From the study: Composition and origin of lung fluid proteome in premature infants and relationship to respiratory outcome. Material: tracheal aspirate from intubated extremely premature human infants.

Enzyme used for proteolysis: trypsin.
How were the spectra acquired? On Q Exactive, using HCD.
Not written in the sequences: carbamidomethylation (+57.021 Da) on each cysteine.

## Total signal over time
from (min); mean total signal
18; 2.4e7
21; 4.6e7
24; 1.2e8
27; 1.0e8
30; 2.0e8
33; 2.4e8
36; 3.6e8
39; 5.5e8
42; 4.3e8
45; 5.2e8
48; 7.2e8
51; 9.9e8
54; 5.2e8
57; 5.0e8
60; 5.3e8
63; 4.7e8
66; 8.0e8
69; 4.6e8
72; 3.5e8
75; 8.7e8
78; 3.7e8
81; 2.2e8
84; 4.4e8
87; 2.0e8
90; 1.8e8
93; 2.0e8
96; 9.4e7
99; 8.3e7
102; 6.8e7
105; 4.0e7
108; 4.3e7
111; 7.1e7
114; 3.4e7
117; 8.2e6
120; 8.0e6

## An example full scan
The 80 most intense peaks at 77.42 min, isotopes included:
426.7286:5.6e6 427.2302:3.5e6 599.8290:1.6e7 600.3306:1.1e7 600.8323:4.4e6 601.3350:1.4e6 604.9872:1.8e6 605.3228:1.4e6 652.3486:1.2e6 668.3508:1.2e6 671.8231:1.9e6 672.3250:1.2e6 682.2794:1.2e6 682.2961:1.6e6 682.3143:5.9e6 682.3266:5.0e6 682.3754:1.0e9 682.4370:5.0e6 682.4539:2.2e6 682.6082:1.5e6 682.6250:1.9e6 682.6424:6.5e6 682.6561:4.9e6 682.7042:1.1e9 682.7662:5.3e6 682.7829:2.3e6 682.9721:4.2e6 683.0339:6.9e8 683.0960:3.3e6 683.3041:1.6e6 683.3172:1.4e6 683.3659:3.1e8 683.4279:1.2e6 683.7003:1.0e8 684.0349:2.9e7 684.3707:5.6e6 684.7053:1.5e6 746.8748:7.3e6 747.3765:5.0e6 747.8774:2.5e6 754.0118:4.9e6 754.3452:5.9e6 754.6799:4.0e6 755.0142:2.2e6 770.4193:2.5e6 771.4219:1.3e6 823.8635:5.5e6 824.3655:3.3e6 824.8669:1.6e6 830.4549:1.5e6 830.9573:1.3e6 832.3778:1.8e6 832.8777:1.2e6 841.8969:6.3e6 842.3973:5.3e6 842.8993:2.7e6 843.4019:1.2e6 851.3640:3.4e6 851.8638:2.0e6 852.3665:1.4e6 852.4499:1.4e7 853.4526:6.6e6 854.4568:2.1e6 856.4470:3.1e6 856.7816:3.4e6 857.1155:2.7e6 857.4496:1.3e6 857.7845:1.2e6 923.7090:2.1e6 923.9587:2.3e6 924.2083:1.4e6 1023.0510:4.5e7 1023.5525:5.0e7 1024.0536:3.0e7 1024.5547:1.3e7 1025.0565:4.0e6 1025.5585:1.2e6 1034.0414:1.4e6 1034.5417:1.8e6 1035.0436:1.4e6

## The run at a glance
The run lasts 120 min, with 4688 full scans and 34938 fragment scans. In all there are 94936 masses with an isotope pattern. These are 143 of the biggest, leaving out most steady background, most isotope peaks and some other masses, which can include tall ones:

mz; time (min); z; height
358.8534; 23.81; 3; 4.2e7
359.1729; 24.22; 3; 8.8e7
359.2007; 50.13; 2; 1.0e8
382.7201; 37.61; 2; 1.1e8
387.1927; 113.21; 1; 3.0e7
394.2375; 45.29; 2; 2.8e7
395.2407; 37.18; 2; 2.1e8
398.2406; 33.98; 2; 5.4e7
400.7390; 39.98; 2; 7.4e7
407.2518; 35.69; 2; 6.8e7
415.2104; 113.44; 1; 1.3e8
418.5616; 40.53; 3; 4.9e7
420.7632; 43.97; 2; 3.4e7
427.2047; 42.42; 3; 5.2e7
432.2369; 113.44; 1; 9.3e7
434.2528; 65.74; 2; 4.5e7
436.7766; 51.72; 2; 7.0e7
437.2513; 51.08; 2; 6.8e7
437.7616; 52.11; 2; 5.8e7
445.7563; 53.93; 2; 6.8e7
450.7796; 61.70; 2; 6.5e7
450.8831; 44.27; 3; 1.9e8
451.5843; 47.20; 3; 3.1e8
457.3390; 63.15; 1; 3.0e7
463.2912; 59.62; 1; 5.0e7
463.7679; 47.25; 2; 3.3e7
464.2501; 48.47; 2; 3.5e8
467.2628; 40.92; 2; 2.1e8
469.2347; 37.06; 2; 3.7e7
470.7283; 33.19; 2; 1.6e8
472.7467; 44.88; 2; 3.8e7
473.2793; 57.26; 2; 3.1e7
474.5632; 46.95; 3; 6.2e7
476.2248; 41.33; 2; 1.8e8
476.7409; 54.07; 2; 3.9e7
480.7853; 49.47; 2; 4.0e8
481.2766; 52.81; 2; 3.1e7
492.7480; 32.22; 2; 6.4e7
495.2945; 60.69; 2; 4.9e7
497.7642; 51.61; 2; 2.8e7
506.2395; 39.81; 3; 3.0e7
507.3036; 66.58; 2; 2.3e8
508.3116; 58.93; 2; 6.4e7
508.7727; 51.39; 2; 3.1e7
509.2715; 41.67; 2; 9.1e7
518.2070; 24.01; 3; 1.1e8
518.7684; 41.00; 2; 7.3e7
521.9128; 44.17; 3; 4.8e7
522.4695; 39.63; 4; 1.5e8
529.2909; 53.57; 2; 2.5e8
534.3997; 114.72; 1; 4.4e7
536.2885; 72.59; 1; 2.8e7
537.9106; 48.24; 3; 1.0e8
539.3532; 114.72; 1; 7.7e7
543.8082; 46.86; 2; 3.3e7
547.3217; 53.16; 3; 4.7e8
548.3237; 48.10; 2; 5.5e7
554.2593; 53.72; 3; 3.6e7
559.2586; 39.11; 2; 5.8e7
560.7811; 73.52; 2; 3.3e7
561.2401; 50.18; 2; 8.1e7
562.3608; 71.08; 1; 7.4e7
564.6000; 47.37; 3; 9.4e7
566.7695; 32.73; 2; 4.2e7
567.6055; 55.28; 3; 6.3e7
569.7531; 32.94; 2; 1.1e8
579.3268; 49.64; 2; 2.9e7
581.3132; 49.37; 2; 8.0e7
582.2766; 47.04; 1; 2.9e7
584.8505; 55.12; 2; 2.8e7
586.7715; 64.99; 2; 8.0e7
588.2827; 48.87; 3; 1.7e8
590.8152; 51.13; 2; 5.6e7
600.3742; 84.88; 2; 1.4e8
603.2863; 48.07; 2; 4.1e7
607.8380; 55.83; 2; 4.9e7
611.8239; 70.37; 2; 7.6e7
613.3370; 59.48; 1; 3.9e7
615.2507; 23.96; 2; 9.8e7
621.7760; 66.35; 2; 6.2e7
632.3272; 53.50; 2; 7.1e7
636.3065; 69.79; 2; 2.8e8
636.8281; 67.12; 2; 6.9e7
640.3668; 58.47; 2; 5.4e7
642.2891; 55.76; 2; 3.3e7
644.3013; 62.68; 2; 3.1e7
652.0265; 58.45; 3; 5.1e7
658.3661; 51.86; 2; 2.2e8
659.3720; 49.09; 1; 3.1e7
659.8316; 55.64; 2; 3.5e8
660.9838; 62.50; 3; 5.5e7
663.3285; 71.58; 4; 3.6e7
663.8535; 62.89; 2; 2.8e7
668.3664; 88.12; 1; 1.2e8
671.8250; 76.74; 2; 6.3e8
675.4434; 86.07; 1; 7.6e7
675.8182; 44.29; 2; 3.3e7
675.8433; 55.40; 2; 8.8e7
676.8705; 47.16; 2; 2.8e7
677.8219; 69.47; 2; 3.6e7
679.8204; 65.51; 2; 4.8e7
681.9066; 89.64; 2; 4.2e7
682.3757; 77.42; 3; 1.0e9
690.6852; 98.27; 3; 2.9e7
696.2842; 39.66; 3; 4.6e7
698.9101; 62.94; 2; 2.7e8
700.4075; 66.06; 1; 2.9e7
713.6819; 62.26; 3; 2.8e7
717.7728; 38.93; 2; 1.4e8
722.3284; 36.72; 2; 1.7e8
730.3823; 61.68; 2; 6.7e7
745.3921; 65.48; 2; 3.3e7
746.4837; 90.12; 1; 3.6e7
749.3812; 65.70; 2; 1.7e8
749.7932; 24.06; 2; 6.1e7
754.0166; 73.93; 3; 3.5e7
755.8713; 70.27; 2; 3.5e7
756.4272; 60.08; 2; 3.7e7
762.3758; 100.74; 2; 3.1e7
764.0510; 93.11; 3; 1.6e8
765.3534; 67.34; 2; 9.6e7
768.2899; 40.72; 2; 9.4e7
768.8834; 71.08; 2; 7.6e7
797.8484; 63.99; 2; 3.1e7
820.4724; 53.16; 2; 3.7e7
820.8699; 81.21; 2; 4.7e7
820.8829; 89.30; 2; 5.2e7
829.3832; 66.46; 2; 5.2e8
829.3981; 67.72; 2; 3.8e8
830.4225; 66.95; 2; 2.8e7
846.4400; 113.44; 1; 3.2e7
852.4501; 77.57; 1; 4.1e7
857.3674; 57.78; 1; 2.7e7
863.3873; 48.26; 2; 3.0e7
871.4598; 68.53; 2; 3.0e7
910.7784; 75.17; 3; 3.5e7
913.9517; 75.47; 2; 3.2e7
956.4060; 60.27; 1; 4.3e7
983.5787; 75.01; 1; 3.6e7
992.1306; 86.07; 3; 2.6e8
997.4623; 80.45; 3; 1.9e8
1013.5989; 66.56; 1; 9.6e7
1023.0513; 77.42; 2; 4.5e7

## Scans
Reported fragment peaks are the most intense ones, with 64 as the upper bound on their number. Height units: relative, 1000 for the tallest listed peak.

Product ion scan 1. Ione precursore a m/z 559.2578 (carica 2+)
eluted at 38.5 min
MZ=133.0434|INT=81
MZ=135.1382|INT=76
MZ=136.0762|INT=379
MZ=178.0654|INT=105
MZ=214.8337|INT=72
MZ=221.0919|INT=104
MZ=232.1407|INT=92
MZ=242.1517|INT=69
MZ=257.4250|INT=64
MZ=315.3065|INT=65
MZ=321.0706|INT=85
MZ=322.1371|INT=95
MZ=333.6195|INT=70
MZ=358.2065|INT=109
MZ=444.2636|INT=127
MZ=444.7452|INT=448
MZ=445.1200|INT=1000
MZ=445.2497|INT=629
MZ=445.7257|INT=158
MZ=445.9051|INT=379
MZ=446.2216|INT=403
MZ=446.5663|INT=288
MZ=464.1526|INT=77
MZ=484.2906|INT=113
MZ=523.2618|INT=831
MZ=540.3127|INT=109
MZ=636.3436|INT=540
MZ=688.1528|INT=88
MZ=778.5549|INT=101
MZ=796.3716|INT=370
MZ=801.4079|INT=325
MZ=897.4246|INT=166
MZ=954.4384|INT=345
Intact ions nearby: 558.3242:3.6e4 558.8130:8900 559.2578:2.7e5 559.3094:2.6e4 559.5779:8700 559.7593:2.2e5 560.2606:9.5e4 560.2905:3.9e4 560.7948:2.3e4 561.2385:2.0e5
Proposed peptide: YGTCIYQGR
Est. probability: 99%
Peak annotations: 232.1407 y(2), 523.2618 y(4), 636.3436 y(5), 796.3716 y(6), 897.4246 y(7), 954.4384 y(8), 221.0919 b(2), 322.1371 b(3), 464.1526 b(4)-H2O, 133.0434 immonium C(cam), 136.0762 immonium Y

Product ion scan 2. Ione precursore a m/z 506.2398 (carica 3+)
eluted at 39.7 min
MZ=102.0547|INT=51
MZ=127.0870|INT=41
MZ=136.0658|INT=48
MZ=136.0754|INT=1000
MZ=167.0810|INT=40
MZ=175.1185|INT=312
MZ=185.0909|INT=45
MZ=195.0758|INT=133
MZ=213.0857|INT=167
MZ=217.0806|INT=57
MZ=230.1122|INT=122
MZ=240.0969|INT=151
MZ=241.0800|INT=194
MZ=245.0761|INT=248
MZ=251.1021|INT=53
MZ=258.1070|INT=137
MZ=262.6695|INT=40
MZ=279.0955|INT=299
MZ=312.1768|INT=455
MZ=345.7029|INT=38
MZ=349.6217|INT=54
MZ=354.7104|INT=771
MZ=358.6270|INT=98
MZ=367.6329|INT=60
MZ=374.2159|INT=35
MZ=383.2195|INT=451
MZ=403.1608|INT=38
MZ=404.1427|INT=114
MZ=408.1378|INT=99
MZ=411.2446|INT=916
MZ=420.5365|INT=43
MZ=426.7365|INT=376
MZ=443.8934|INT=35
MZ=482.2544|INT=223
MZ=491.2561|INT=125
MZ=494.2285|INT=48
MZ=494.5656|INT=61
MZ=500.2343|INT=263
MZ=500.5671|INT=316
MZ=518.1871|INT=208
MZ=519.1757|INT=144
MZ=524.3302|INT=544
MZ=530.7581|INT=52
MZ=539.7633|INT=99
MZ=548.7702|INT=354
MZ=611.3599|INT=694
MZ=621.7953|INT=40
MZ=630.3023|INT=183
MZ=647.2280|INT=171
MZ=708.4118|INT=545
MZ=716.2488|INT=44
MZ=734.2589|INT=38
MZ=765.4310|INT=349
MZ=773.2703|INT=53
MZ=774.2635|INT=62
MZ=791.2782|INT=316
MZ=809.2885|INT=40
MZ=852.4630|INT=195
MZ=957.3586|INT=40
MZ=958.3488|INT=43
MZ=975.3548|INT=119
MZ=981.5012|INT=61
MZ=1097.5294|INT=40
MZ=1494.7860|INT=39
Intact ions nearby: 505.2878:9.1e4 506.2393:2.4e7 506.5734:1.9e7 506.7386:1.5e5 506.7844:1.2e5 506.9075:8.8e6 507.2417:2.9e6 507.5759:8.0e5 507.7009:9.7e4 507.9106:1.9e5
Proposed peptide: QEYDESGPSIVHR
Est. probability: 99%
Peak annotations: 175.1185 y(1), 312.1768 y(2), 411.2446 y(3), 524.3302 y(4), 262.6695 y(4)^2, 611.3599 y(5), 708.4118 y(6), 354.7104 y(6)^2, 765.4310 y(7), 383.2195 y(7)^2, 852.4630 y(8), 426.7365 y(8)^2, 981.5012 y(9), 491.2561 y(9)^2, 548.7702 y(10)^2, 630.3023 y(11)^2, 420.5365 y(11)^3, 258.1070 b(2), 809.2885 b(7), 345.7029 y(6)-H2O^2, 374.2159 y(7)-H2O^2, 482.2544 y(9)-H2O^2, 539.7633 y(10)-H2O^2, 621.7953 y(11)-NH3^2, 240.0969 b(2)-H2O, 241.0800 b(2)-NH3, 403.1608 b(3)-H2O, 404.1427 b(3)-NH3, 518.1871 b(4)-H2O, 519.1757 b(4)-NH3, 647.2280 b(5)-H2O, 734.2589 b(6)-H2O, 791.2782 b(7)-H2O, 975.3548 b(9)-H2O, 230.1122 a(2), 500.2343 p-H2O^3, 500.5671 p-NH3^3, 167.0810 int. PS-H2O, 185.0909 int. PS, 217.0806 int. ES, 245.0761 int. DE, 251.1021 int. YD-CO, 279.0955 int. YD, 408.1378 int. EYD, 102.0547 immonium E, 136.0754 immonium Y

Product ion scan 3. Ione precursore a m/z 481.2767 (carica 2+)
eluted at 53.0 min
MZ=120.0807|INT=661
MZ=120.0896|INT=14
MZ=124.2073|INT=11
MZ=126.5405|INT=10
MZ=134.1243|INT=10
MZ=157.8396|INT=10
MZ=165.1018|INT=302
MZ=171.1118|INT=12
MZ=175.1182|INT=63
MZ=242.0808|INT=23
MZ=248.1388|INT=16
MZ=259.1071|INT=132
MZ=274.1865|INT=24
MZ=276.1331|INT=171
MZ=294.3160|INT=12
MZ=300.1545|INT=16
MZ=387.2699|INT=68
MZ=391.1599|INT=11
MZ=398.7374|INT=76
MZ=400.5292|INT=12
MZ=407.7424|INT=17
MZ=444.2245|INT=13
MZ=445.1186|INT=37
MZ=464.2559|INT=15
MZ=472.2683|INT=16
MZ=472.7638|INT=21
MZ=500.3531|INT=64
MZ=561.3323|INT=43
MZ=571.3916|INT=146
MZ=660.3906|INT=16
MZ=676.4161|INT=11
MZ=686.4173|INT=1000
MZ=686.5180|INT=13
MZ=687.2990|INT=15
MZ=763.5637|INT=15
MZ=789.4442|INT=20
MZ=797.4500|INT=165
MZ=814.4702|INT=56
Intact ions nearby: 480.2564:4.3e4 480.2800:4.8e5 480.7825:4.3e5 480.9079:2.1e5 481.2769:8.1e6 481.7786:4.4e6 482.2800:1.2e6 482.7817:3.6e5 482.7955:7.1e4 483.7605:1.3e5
Proposed peptide: FQN(+0.98)ALLVR
Est. probability: 50%
Other candidates: FQN(+0.98)ALIVR (confidence 50%)
Peak annotations for the leading candidate: 175.1182 y(1), 274.1865 y(2), 387.2699 y(3), 500.3531 y(4), 571.3916 y(5), 686.4173 y(6), 814.4702 y(7), 407.7424 y(7)^2, 276.1331 b(2), 391.1599 b(3), 797.4500 y(7)-NH3, 259.1071 b(2)-NH3, 248.1388 a(2), 472.2683 p-H2O^2, 472.7638 p-NH3^2, 300.1545 int. N(+0.98)AL, 120.0807 immonium F

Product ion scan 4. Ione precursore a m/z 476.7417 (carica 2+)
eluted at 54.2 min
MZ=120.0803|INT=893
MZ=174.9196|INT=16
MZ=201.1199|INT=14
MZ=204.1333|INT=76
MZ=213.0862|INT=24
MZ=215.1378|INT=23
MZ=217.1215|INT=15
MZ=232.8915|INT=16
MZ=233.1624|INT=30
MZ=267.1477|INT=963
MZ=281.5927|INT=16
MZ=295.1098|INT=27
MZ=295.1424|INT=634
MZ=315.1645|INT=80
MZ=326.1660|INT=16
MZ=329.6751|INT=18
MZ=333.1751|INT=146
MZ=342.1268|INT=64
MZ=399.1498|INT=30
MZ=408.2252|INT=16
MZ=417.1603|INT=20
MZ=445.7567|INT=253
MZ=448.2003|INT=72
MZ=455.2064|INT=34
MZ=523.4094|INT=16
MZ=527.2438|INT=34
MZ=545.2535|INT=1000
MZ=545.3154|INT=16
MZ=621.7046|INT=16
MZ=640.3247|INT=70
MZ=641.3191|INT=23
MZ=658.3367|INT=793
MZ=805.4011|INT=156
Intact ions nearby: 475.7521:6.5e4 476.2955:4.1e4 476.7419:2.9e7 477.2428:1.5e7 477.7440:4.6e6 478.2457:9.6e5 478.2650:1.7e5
Proposed peptide: FFLPDEGK
Est. probability: 99%
Peak annotations: 204.1333 y(2), 333.1751 y(3), 448.2003 y(4), 545.2535 y(5), 658.3367 y(6), 329.6751 y(6)^2, 805.4011 y(7), 295.1424 b(2), 408.2252 b(3), 315.1645 y(3)-H2O, 527.2438 y(5)-H2O, 640.3247 y(6)-H2O, 267.1477 a(2), 213.0862 int. PD, 342.1268 int. PDE, 399.1498 int. PDEG, 120.0803 immonium F

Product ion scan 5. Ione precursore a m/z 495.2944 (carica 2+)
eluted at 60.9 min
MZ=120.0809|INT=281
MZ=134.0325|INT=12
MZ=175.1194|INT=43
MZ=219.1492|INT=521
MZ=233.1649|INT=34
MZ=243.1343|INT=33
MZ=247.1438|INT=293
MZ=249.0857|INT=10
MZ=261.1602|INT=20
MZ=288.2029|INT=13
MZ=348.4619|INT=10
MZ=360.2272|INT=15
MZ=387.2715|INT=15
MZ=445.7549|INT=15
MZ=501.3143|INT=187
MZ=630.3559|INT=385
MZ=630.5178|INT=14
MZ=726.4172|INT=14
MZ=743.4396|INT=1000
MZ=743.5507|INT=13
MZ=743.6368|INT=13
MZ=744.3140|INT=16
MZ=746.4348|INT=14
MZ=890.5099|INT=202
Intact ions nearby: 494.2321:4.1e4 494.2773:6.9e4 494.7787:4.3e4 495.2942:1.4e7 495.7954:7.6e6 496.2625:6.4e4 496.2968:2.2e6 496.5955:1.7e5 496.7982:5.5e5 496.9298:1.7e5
Proposed peptide: VFLENVIR
Est. probability: 99%
Peak annotations: 175.1194 y(1), 288.2029 y(2), 387.2715 y(3), 501.3143 y(4), 630.3559 y(5), 743.4396 y(6), 890.5099 y(7), 445.7549 y(7)^2, 247.1438 b(2), 360.2272 b(3), 726.4172 y(6)-NH3, 219.1492 a(2), 233.1649 int. FL-CO, 243.1343 int. LE, 261.1602 int. FL, 120.0809 immonium F

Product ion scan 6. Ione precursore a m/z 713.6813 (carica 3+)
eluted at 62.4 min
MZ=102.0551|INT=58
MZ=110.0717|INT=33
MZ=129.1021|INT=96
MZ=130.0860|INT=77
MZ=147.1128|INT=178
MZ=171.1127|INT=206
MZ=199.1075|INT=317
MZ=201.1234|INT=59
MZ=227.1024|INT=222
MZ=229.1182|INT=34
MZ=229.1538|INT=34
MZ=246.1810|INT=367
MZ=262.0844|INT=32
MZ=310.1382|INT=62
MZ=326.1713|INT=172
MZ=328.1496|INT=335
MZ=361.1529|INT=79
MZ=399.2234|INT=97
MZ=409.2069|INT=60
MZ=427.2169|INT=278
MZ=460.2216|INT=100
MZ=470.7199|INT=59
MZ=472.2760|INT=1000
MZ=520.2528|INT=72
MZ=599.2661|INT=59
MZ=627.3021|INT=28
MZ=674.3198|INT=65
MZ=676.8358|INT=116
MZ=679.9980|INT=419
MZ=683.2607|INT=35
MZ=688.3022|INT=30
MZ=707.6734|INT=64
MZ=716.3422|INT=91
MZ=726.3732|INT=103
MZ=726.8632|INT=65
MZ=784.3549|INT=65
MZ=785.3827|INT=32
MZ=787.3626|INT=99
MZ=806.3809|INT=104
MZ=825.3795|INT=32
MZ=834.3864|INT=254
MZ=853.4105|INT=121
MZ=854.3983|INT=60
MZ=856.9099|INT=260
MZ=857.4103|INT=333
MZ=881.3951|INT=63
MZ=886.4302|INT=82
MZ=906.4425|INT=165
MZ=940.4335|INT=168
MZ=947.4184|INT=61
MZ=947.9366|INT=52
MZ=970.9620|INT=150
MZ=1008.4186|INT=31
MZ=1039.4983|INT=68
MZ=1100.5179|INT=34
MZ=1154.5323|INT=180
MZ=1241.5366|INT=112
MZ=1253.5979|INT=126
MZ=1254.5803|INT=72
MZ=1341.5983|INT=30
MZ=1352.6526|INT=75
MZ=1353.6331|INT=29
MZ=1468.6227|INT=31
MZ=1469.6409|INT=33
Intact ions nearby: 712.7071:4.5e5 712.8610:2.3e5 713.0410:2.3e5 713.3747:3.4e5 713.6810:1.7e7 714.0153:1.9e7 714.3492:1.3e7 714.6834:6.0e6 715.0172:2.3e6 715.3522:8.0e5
Proposed peptide: TPEVTCVVVDVSHEDPEVK
Est. probability: 99%
Peak annotations: 147.1128 y(1), 246.1810 y(2), 472.2760 y(4), 716.3422 y(6), 853.4105 y(7), 940.4335 y(8), 470.7199 y(8)^2, 1039.4983 y(9), 520.2528 y(9)^2, 1154.5323 y(10), 1253.5979 y(11), 627.3021 y(11)^2, 1352.6526 y(12), 676.8358 y(12)^2, 726.3732 y(13)^2, 806.3809 y(14)^2, 856.9099 y(15)^2, 906.4425 y(16)^2, 970.9620 y(17)^2, 679.9980 y(18)^3, 199.1075 b(2), 328.1496 b(3), 427.2169 b(4), 688.3022 b(6), 787.3626 b(7), 886.4302 b(8), 1100.5179 b(10), 834.3864 b(15)^2, 947.4184 b(17)^2, 129.1021 y(1)-H2O, 130.0860 y(1)-NH3, 229.1538 y(2)-NH3, 310.1382 b(3)-H2O, 409.2069 b(4)-H2O, 825.3795 b(15)-H2O^2, 171.1127 a(2), 399.2234 a(4), 707.6734 p-H2O^3, 201.1234 int. VT, 227.1024 int. PE, 229.1182 int. EV, 262.0844 int. TC, 326.1713 int. PEV, 361.1529 int. VTC, 460.2216 int. VTCV, 102.0551 immonium E, 110.0717 immonium H, 857.4103 y(15)^2 isotope

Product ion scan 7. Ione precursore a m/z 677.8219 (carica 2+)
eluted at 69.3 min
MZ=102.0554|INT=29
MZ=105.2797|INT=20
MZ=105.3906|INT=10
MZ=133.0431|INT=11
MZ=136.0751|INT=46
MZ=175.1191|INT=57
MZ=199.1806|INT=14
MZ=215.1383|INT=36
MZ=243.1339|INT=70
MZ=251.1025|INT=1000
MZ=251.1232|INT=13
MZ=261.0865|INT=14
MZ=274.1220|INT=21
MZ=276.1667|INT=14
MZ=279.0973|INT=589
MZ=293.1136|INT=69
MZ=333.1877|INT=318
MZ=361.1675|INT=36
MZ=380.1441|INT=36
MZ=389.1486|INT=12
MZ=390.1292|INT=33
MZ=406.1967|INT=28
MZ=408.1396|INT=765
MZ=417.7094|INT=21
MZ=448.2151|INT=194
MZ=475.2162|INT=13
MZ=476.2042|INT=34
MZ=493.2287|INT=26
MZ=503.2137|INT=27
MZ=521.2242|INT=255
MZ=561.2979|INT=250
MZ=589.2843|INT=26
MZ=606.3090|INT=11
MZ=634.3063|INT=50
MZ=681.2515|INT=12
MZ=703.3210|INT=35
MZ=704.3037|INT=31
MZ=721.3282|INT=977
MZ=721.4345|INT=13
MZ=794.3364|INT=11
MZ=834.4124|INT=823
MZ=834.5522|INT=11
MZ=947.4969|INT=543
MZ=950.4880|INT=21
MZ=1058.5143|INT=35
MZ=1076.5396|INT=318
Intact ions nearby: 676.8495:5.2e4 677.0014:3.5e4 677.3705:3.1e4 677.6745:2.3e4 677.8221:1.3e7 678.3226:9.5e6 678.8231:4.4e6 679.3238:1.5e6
Proposed peptide: DYELLCLDGTR
Est. probability: 99%
Peak annotations: 175.1191 y(1), 276.1667 y(2), 333.1877 y(3), 448.2151 y(4), 561.2979 y(5), 721.3282 y(6), 361.1675 y(6)^2, 834.4124 y(7), 417.7094 y(7)^2, 947.4969 y(8), 1076.5396 y(9), 279.0973 b(2), 408.1396 b(3), 521.2242 b(4), 634.3063 b(5), 794.3364 b(6), 703.3210 y(6)-H2O, 704.3037 y(6)-NH3, 261.0865 b(2)-H2O, 390.1292 b(3)-H2O, 503.2137 b(4)-H2O, 251.1025 a(2), 380.1441 a(3), 493.2287 a(4), 606.3090 a(5), 215.1383 int. EL-CO, 243.1339 int. EL, 274.1220 int. LC, 293.1136 int. YE, 389.1486 int. CLD, 406.1967 int. YEL, 102.0554 immonium E, 133.0431 immonium C(cam), 136.0751 immonium Y

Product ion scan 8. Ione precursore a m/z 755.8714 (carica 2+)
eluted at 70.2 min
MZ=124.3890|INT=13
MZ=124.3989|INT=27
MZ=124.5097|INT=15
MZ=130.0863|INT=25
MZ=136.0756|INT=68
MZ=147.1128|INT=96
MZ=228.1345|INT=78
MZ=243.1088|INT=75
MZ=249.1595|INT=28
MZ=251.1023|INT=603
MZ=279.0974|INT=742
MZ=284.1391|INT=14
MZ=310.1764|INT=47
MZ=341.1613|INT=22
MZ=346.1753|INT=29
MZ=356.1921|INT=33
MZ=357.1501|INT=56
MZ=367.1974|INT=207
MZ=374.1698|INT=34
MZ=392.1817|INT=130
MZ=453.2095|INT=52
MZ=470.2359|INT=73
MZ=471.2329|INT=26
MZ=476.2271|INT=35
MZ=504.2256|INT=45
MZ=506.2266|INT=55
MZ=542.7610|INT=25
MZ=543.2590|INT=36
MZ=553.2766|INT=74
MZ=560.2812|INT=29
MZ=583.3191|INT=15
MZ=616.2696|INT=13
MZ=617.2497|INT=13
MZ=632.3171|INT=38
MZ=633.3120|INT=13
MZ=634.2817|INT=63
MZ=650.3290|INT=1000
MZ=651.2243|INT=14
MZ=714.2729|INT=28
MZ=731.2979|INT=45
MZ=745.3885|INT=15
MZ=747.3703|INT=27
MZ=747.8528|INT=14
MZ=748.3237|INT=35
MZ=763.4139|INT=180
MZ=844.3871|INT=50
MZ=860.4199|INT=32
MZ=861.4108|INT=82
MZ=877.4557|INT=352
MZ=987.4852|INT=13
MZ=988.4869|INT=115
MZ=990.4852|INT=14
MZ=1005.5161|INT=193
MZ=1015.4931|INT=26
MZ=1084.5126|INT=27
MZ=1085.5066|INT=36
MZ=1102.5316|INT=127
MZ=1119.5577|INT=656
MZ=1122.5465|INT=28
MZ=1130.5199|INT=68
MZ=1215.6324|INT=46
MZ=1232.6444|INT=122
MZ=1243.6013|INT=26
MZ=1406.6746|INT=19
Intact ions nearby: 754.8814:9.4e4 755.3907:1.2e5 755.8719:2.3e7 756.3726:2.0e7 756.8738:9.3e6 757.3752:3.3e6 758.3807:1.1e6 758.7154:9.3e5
Proposed peptide: DYINQNLPWGYK
Est. probability: 99%
Peak annotations: 147.1128 y(1), 310.1764 y(2), 367.1974 y(3), 553.2766 y(4), 650.3290 y(5), 763.4139 y(6), 877.4557 y(7), 1005.5161 y(8), 1119.5577 y(9), 560.2812 y(9)^2, 1232.6444 y(10), 279.0974 b(2), 392.1817 b(3), 506.2266 b(4), 634.2817 b(5), 748.3237 b(6), 861.4108 b(7), 130.0863 y(1)-NH3, 988.4869 y(8)-NH3, 1102.5316 y(9)-NH3, 374.1698 b(3)-H2O, 616.2696 b(5)-H2O, 731.2979 b(6)-NH3, 844.3871 b(7)-NH3, 251.1023 a(2), 228.1345 int. IN, 243.1088 int. NQ, 284.1391 int. PW, 341.1613 int. PWG, 356.1921 int. INQ, 357.1501 int. NQN, 470.2359 int. INQN, 504.2256 int. PWGY, 136.0756 immonium Y

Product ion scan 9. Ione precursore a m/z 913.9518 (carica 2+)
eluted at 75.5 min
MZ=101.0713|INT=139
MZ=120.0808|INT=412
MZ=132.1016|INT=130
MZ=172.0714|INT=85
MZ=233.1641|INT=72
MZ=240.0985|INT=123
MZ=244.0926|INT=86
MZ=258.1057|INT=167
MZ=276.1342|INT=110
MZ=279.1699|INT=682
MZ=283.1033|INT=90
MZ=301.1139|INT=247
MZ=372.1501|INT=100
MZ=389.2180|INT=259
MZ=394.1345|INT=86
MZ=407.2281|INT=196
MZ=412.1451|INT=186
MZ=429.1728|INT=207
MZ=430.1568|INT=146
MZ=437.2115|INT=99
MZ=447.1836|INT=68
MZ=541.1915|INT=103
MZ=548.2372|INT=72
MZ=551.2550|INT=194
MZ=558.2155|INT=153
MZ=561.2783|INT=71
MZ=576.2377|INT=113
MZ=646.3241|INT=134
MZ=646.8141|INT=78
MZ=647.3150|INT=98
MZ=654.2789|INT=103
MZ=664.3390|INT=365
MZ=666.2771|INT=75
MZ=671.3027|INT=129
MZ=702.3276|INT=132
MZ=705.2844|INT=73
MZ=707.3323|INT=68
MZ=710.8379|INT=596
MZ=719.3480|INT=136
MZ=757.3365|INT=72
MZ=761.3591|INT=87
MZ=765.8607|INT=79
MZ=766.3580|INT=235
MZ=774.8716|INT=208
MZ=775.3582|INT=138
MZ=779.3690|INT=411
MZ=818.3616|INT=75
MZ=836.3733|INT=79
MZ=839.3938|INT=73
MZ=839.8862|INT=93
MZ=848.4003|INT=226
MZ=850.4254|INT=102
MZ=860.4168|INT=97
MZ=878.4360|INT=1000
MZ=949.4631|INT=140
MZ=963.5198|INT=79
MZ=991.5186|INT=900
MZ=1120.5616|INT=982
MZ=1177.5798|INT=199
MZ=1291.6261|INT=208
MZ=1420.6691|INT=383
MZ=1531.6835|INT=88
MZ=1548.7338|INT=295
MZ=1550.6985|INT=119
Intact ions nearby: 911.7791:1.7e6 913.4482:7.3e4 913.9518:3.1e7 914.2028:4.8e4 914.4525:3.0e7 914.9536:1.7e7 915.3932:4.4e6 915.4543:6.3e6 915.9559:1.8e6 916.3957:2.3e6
Proposed peptide: LGEHNIDVLEGNEQFI
Est. probability: 99%
Peak annotations: 132.1016 y(1), 279.1699 y(2), 407.2281 y(3), 707.3323 y(6), 836.3733 y(7), 949.4631 y(8), 437.2115 b(4), 551.2550 b(5), 664.3390 b(6), 779.3690 b(7), 878.4360 b(8), 991.5186 b(9), 1120.5616 b(10), 1177.5798 b(11), 1291.6261 b(12), 646.3241 b(12)^2, 1420.6691 b(13), 710.8379 b(13)^2, 1548.7338 b(14), 774.8716 b(14)^2, 848.4003 b(15)^2, 389.2180 y(3)-H2O, 818.3616 y(7)-H2O, 647.3150 b(6)-NH3, 761.3591 b(7)-H2O, 860.4168 b(8)-H2O, 702.3276 b(13)-NH3^2, 1531.6835 b(14)-NH3, 765.8607 b(14)-H2O^2, 766.3580 b(14)-NH3^2, 839.3938 b(15)-H2O^2, 839.8862 b(15)-NH3^2, 963.5198 a(9), 172.0714 int. GN, 240.0985 int. EQ-H2O, 244.0926 int. NE, 258.1057 int. EQ, 276.1342 int. QF, 283.1033 int. EGN-H2O, 301.1139 int. EGN, 372.1501 int. NEQ, 429.1728 int. GNEQ, 430.1568 int. EGNE, 101.0713 immonium Q, 120.0808 immonium F

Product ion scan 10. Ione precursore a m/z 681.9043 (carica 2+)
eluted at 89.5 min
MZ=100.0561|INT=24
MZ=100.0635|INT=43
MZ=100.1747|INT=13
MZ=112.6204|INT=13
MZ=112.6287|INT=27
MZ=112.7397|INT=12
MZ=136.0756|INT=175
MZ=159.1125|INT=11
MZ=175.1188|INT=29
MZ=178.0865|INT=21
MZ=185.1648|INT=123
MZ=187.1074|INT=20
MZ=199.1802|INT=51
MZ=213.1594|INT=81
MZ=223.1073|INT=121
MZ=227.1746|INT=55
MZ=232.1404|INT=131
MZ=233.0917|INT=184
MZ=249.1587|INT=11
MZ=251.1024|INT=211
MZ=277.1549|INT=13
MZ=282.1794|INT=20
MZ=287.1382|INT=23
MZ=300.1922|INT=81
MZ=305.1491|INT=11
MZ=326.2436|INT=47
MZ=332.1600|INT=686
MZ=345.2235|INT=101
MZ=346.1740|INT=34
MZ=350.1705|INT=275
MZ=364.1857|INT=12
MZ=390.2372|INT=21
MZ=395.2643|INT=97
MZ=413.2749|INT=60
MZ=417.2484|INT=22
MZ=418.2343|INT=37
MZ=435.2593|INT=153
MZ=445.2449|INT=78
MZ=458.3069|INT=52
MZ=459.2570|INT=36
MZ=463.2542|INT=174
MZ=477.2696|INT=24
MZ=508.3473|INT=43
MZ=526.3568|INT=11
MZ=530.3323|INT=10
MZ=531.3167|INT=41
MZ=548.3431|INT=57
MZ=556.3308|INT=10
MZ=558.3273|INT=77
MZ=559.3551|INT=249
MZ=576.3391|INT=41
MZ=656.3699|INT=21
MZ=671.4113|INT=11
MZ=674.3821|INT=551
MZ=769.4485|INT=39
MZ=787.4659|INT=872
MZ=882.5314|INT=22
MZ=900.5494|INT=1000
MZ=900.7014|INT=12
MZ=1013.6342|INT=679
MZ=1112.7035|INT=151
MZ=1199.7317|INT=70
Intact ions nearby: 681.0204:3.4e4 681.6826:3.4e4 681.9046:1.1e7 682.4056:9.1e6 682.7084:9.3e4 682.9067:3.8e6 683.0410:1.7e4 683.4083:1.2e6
Proposed peptide: YSVILLDTLLGR
Est. probability: 99%
Peak annotations: 175.1188 y(1), 232.1404 y(2), 345.2235 y(3), 458.3069 y(4), 559.3551 y(5), 674.3821 y(6), 787.4659 y(7), 900.5494 y(8), 1013.6342 y(9), 1112.7035 y(10), 1199.7317 y(11), 251.1024 b(2), 350.1705 b(3), 463.2542 b(4), 576.3391 b(5), 656.3699 y(6)-H2O, 769.4485 y(7)-H2O, 882.5314 y(8)-H2O, 548.3431 y(10)-NH3^2, 233.0917 b(2)-H2O, 332.1600 b(3)-H2O, 445.2449 b(4)-H2O, 558.3273 b(5)-H2O, 671.4113 b(6)-H2O, 223.1073 a(2), 435.2593 a(4), 159.1125 int. SV-CO, 185.1648 int. VI-CO, 187.1074 int. SV, 199.1802 int. IL-CO, 213.1594 int. VI, 227.1746 int. IL, 282.1794 int. SVI-H2O, 300.1922 int. SVI, 326.2436 int. VIL, 413.2749 int. SVIL, 136.0756 immonium Y

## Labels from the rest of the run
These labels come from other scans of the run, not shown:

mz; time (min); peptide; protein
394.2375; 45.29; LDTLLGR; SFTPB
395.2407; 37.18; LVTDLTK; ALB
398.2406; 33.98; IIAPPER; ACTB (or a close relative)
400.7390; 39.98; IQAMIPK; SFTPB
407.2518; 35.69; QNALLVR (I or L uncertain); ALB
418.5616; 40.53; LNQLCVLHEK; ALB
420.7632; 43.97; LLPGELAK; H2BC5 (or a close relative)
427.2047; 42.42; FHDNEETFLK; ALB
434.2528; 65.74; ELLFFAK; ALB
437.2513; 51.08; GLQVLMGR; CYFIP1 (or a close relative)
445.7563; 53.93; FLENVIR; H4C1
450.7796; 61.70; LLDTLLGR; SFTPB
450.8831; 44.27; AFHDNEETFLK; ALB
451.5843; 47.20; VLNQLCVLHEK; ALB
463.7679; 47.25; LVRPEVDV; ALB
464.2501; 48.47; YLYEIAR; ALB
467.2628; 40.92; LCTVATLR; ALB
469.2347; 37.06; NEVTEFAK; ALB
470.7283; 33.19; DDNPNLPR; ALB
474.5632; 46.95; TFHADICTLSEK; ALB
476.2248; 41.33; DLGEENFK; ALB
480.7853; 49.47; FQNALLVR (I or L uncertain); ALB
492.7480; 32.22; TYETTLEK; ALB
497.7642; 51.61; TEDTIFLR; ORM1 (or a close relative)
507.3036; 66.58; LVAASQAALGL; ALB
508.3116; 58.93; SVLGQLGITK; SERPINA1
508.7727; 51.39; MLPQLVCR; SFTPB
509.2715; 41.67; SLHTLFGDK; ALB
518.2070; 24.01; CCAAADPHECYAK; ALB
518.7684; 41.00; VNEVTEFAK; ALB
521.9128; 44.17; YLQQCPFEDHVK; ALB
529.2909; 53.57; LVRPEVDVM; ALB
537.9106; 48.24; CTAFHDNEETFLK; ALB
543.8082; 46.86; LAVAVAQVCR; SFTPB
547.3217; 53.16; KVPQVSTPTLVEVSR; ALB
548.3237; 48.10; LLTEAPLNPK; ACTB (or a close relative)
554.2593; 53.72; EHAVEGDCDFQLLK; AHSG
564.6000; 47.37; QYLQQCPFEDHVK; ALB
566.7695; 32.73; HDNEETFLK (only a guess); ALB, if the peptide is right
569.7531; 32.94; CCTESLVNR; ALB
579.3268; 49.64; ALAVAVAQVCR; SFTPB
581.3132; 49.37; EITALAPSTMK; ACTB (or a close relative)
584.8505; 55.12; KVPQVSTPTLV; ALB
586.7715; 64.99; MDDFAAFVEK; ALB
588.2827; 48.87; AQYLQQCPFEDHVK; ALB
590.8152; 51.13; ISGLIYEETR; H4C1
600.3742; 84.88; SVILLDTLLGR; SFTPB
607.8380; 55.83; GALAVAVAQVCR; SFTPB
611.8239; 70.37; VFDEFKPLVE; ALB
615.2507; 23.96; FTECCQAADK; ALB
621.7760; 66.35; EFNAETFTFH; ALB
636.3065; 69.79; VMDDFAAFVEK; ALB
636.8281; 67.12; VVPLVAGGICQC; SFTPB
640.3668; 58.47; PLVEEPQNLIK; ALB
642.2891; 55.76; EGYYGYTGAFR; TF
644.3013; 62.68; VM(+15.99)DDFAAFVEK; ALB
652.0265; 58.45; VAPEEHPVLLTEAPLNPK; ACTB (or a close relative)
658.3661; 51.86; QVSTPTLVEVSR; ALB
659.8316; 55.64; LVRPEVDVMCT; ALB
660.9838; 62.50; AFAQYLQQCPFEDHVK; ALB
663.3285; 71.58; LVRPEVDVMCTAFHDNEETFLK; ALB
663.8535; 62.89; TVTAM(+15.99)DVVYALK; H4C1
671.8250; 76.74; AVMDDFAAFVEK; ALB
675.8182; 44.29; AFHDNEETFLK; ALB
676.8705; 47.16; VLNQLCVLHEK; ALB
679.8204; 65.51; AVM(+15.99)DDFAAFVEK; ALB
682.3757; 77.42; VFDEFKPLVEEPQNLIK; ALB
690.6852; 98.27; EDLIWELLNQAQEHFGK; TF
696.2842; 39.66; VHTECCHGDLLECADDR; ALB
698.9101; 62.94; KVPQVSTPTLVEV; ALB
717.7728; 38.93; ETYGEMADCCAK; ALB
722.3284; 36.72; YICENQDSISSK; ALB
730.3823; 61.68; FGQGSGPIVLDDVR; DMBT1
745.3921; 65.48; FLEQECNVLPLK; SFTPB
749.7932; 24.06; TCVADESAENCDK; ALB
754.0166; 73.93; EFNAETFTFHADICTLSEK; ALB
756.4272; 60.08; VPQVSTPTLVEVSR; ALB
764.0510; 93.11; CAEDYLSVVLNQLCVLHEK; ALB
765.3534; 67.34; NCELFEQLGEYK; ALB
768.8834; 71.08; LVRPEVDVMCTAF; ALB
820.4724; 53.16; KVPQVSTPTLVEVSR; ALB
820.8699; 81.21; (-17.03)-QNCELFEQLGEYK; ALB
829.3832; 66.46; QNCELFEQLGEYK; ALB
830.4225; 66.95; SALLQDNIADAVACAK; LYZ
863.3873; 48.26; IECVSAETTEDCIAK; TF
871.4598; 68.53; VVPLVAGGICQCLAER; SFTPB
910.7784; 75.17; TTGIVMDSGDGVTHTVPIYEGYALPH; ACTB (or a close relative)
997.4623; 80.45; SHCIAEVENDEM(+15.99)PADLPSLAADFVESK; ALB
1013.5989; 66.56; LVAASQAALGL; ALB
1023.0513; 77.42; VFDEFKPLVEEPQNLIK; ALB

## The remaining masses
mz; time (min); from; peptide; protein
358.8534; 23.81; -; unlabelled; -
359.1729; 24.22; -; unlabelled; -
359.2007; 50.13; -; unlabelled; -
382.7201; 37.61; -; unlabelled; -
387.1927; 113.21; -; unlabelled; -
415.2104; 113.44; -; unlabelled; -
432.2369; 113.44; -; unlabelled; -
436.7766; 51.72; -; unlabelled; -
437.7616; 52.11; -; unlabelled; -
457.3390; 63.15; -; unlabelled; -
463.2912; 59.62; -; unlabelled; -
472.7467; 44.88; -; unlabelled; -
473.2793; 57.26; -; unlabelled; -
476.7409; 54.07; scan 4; FFLPDEGK; SERPINA1
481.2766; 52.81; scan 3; FQN(+0.98)ALLVR (I or L uncertain); ALB
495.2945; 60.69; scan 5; VFLENVIR; H4C1
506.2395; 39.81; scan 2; QEYDESGPSIVHR; ACTB (or a close relative)
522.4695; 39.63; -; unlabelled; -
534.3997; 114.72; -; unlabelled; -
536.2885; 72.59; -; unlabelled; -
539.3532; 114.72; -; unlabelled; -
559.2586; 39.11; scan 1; YGTCIYQGR; DEFA3 (or a close relative)
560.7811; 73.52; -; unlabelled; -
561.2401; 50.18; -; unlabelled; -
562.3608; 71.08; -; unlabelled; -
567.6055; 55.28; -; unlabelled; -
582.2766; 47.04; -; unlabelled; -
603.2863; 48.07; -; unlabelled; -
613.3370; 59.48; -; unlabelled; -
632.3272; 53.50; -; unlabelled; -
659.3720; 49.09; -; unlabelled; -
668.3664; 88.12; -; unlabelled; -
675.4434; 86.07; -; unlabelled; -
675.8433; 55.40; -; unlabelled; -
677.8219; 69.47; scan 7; DYELLCLDGTR; TF
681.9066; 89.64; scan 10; YSVILLDTLLGR; SFTPB
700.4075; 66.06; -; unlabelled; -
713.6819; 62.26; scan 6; TPEVTCVVVDVSHEDPEVK; Immunoglobulin gamma-1 heavy chain (P0DOX5) (or a close relative)
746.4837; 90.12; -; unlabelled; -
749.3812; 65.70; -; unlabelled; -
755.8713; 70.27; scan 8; DYINQNLPWGYK; AHSG
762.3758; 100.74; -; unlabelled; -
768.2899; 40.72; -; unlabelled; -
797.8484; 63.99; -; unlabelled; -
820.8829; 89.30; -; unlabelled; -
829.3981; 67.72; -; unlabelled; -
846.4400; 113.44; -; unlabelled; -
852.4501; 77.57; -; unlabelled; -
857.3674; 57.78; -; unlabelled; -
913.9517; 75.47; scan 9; LGEHNIDVLEGNEQFI; Trypsin (P00761) of Sus scrofa, a contaminant
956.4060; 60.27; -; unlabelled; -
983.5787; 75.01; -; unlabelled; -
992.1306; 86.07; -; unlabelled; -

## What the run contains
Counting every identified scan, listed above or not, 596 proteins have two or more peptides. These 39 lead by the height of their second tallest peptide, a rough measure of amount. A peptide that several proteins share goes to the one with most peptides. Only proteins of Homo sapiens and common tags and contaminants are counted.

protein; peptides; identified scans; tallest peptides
Albumin (ALB, P02768); 270; 2426; 1.0e9 7.0e8 6.8e8
Actin, cytoplasmic 1 (ACTB, P60709); 94; 428; 9.7e7 8.0e7 5.5e7
Pulmonary surfactant-associated protein B (SFTPB, P07988); 89; 306; 1.4e8 7.4e7 6.9e7
Histone H4 (H4C1, P62805); 17; 73; 6.8e7 5.6e7 4.9e7
Alpha-1-antitrypsin (SERPINA1, P01009); 69; 268; 6.4e7 3.9e7 2.5e7
Serotransferrin (TF, P02787); 97; 392; 6.9e7 3.6e7 3.5e7
Alpha-2-HS-glycoprotein (AHSG, P02765); 32; 153; 3.6e7 3.5e7 8.8e6
Histone H2B type 1-D (H2BC5, P58876) (or a close relative); 15; 60; 9.8e7 3.4e7 2.1e7
Pulmonary surfactant-associated protein A1 (SFTPA1, Q8IWL2) (or a close relative); 28; 90; 2.7e7 2.5e7 1.6e7
Immunoglobulin gamma-1 heavy chain (P0DOX5) (or a close relative); 38; 161; 2.8e7 2.4e7 2.4e7
Apolipoprotein A-I (APOA1, P02647); 29; 106; 2.5e7 2.0e7 1.9e7
Histone H2AX (H2AX, P16104) (or a close relative); 23; 74; 2.2e7 2.0e7 2.0e7
Angiotensinogen (AGT, P01019); 44; 115; 2.0e7 1.6e7 1.1e7
Profilin-1 (PFN1, P07737); 23; 61; 1.8e7 1.6e7 8.4e6
Alpha-1-acid glycoprotein 1 (ORM1, P02763); 20; 53; 2.8e7 1.6e7 1.3e7
Annexin A1 (ANXA1, P04083); 37; 83; 2.1e7 1.5e7 8.7e6
Myeloperoxidase (MPO, P05164); 84; 222; 1.7e7 1.4e7 1.4e7
Lysozyme C (LYZ, P61626); 22; 62; 2.8e7 1.4e7 6.9e6
Trypsin (P00761, Sus scrofa), a common contaminant; 21; 41; 3.2e7 1.4e7 3.9e6
Complement C3 (C3, P01024); 220; 641; 2.3e7 1.3e7 1.3e7
Histone H3.3 (H3-3A, P84243) (or a close relative); 4; 19; 7.1e7 1.3e7 2.2e6
Mucin-5B (MUC5B, Q9HC84); 104; 226; 2.0e7 1.2e7 7.2e6
Polymeric immunoglobulin receptor (PIGR, P01833); 66; 203; 2.1e7 1.2e7 1.1e7
Intercellular adhesion molecule 1 (ICAM1, P05362); 33; 82; 1.2e7 1.2e7 7.5e6
Lactotransferrin (LTF, P02788); 87; 213; 1.1e7 1.1e7 1.0e7
Vimentin (VIM, P08670); 31; 92; 1.1e7 1.1e7 8.9e6
Fibrinogen gamma chain (FGG, P02679); 43; 104; 1.1e7 1.0e7 5.3e6
Scavenger receptor cysteine-rich domain-containing protein DMBT1 (DMBT1, Q9UGM3); 27; 67; 6.7e7 1.0e7 3.6e6
Napsin-A (NAPSA, O96009); 22; 43; 9.6e6 9.6e6 6.9e6
Alpha-2-macroglobulin (A2M, P01023); 121; 276; 1.5e7 9.5e6 9.1e6
Myeloblastin (PRTN3, P24158); 30; 58; 1.4e7 9.5e6 8.8e6
Fibrinogen beta chain (FGB, P02675); 47; 150; 9.9e6 9.4e6 7.4e6
Prosaposin (PSAP, P07602); 22; 60; 1.0e7 8.6e6 4.4e6
Plastin-2 (LCP1, P13796); 74; 166; 9.4e6 8.5e6 7.8e6
Annexin A2 (ANXA2, P07355); 39; 97; 1.1e7 8.5e6 8.5e6
Neutrophil gelatinase-associated lipocalin (LCN2, P80188); 20; 55; 8.7e6 8.5e6 7.3e6
IgGFc-binding protein (FCGBP, Q9Y6R7); 139; 268; 9.9e6 8.4e6 5.6e6
14-3-3 protein zeta/delta (YWHAZ, P63104); 14; 44; 1.2e7 8.2e6 5.5e6
Vitamin D-binding protein (GC, P02774); 44; 108; 8.3e6 7.4e6 6.8e6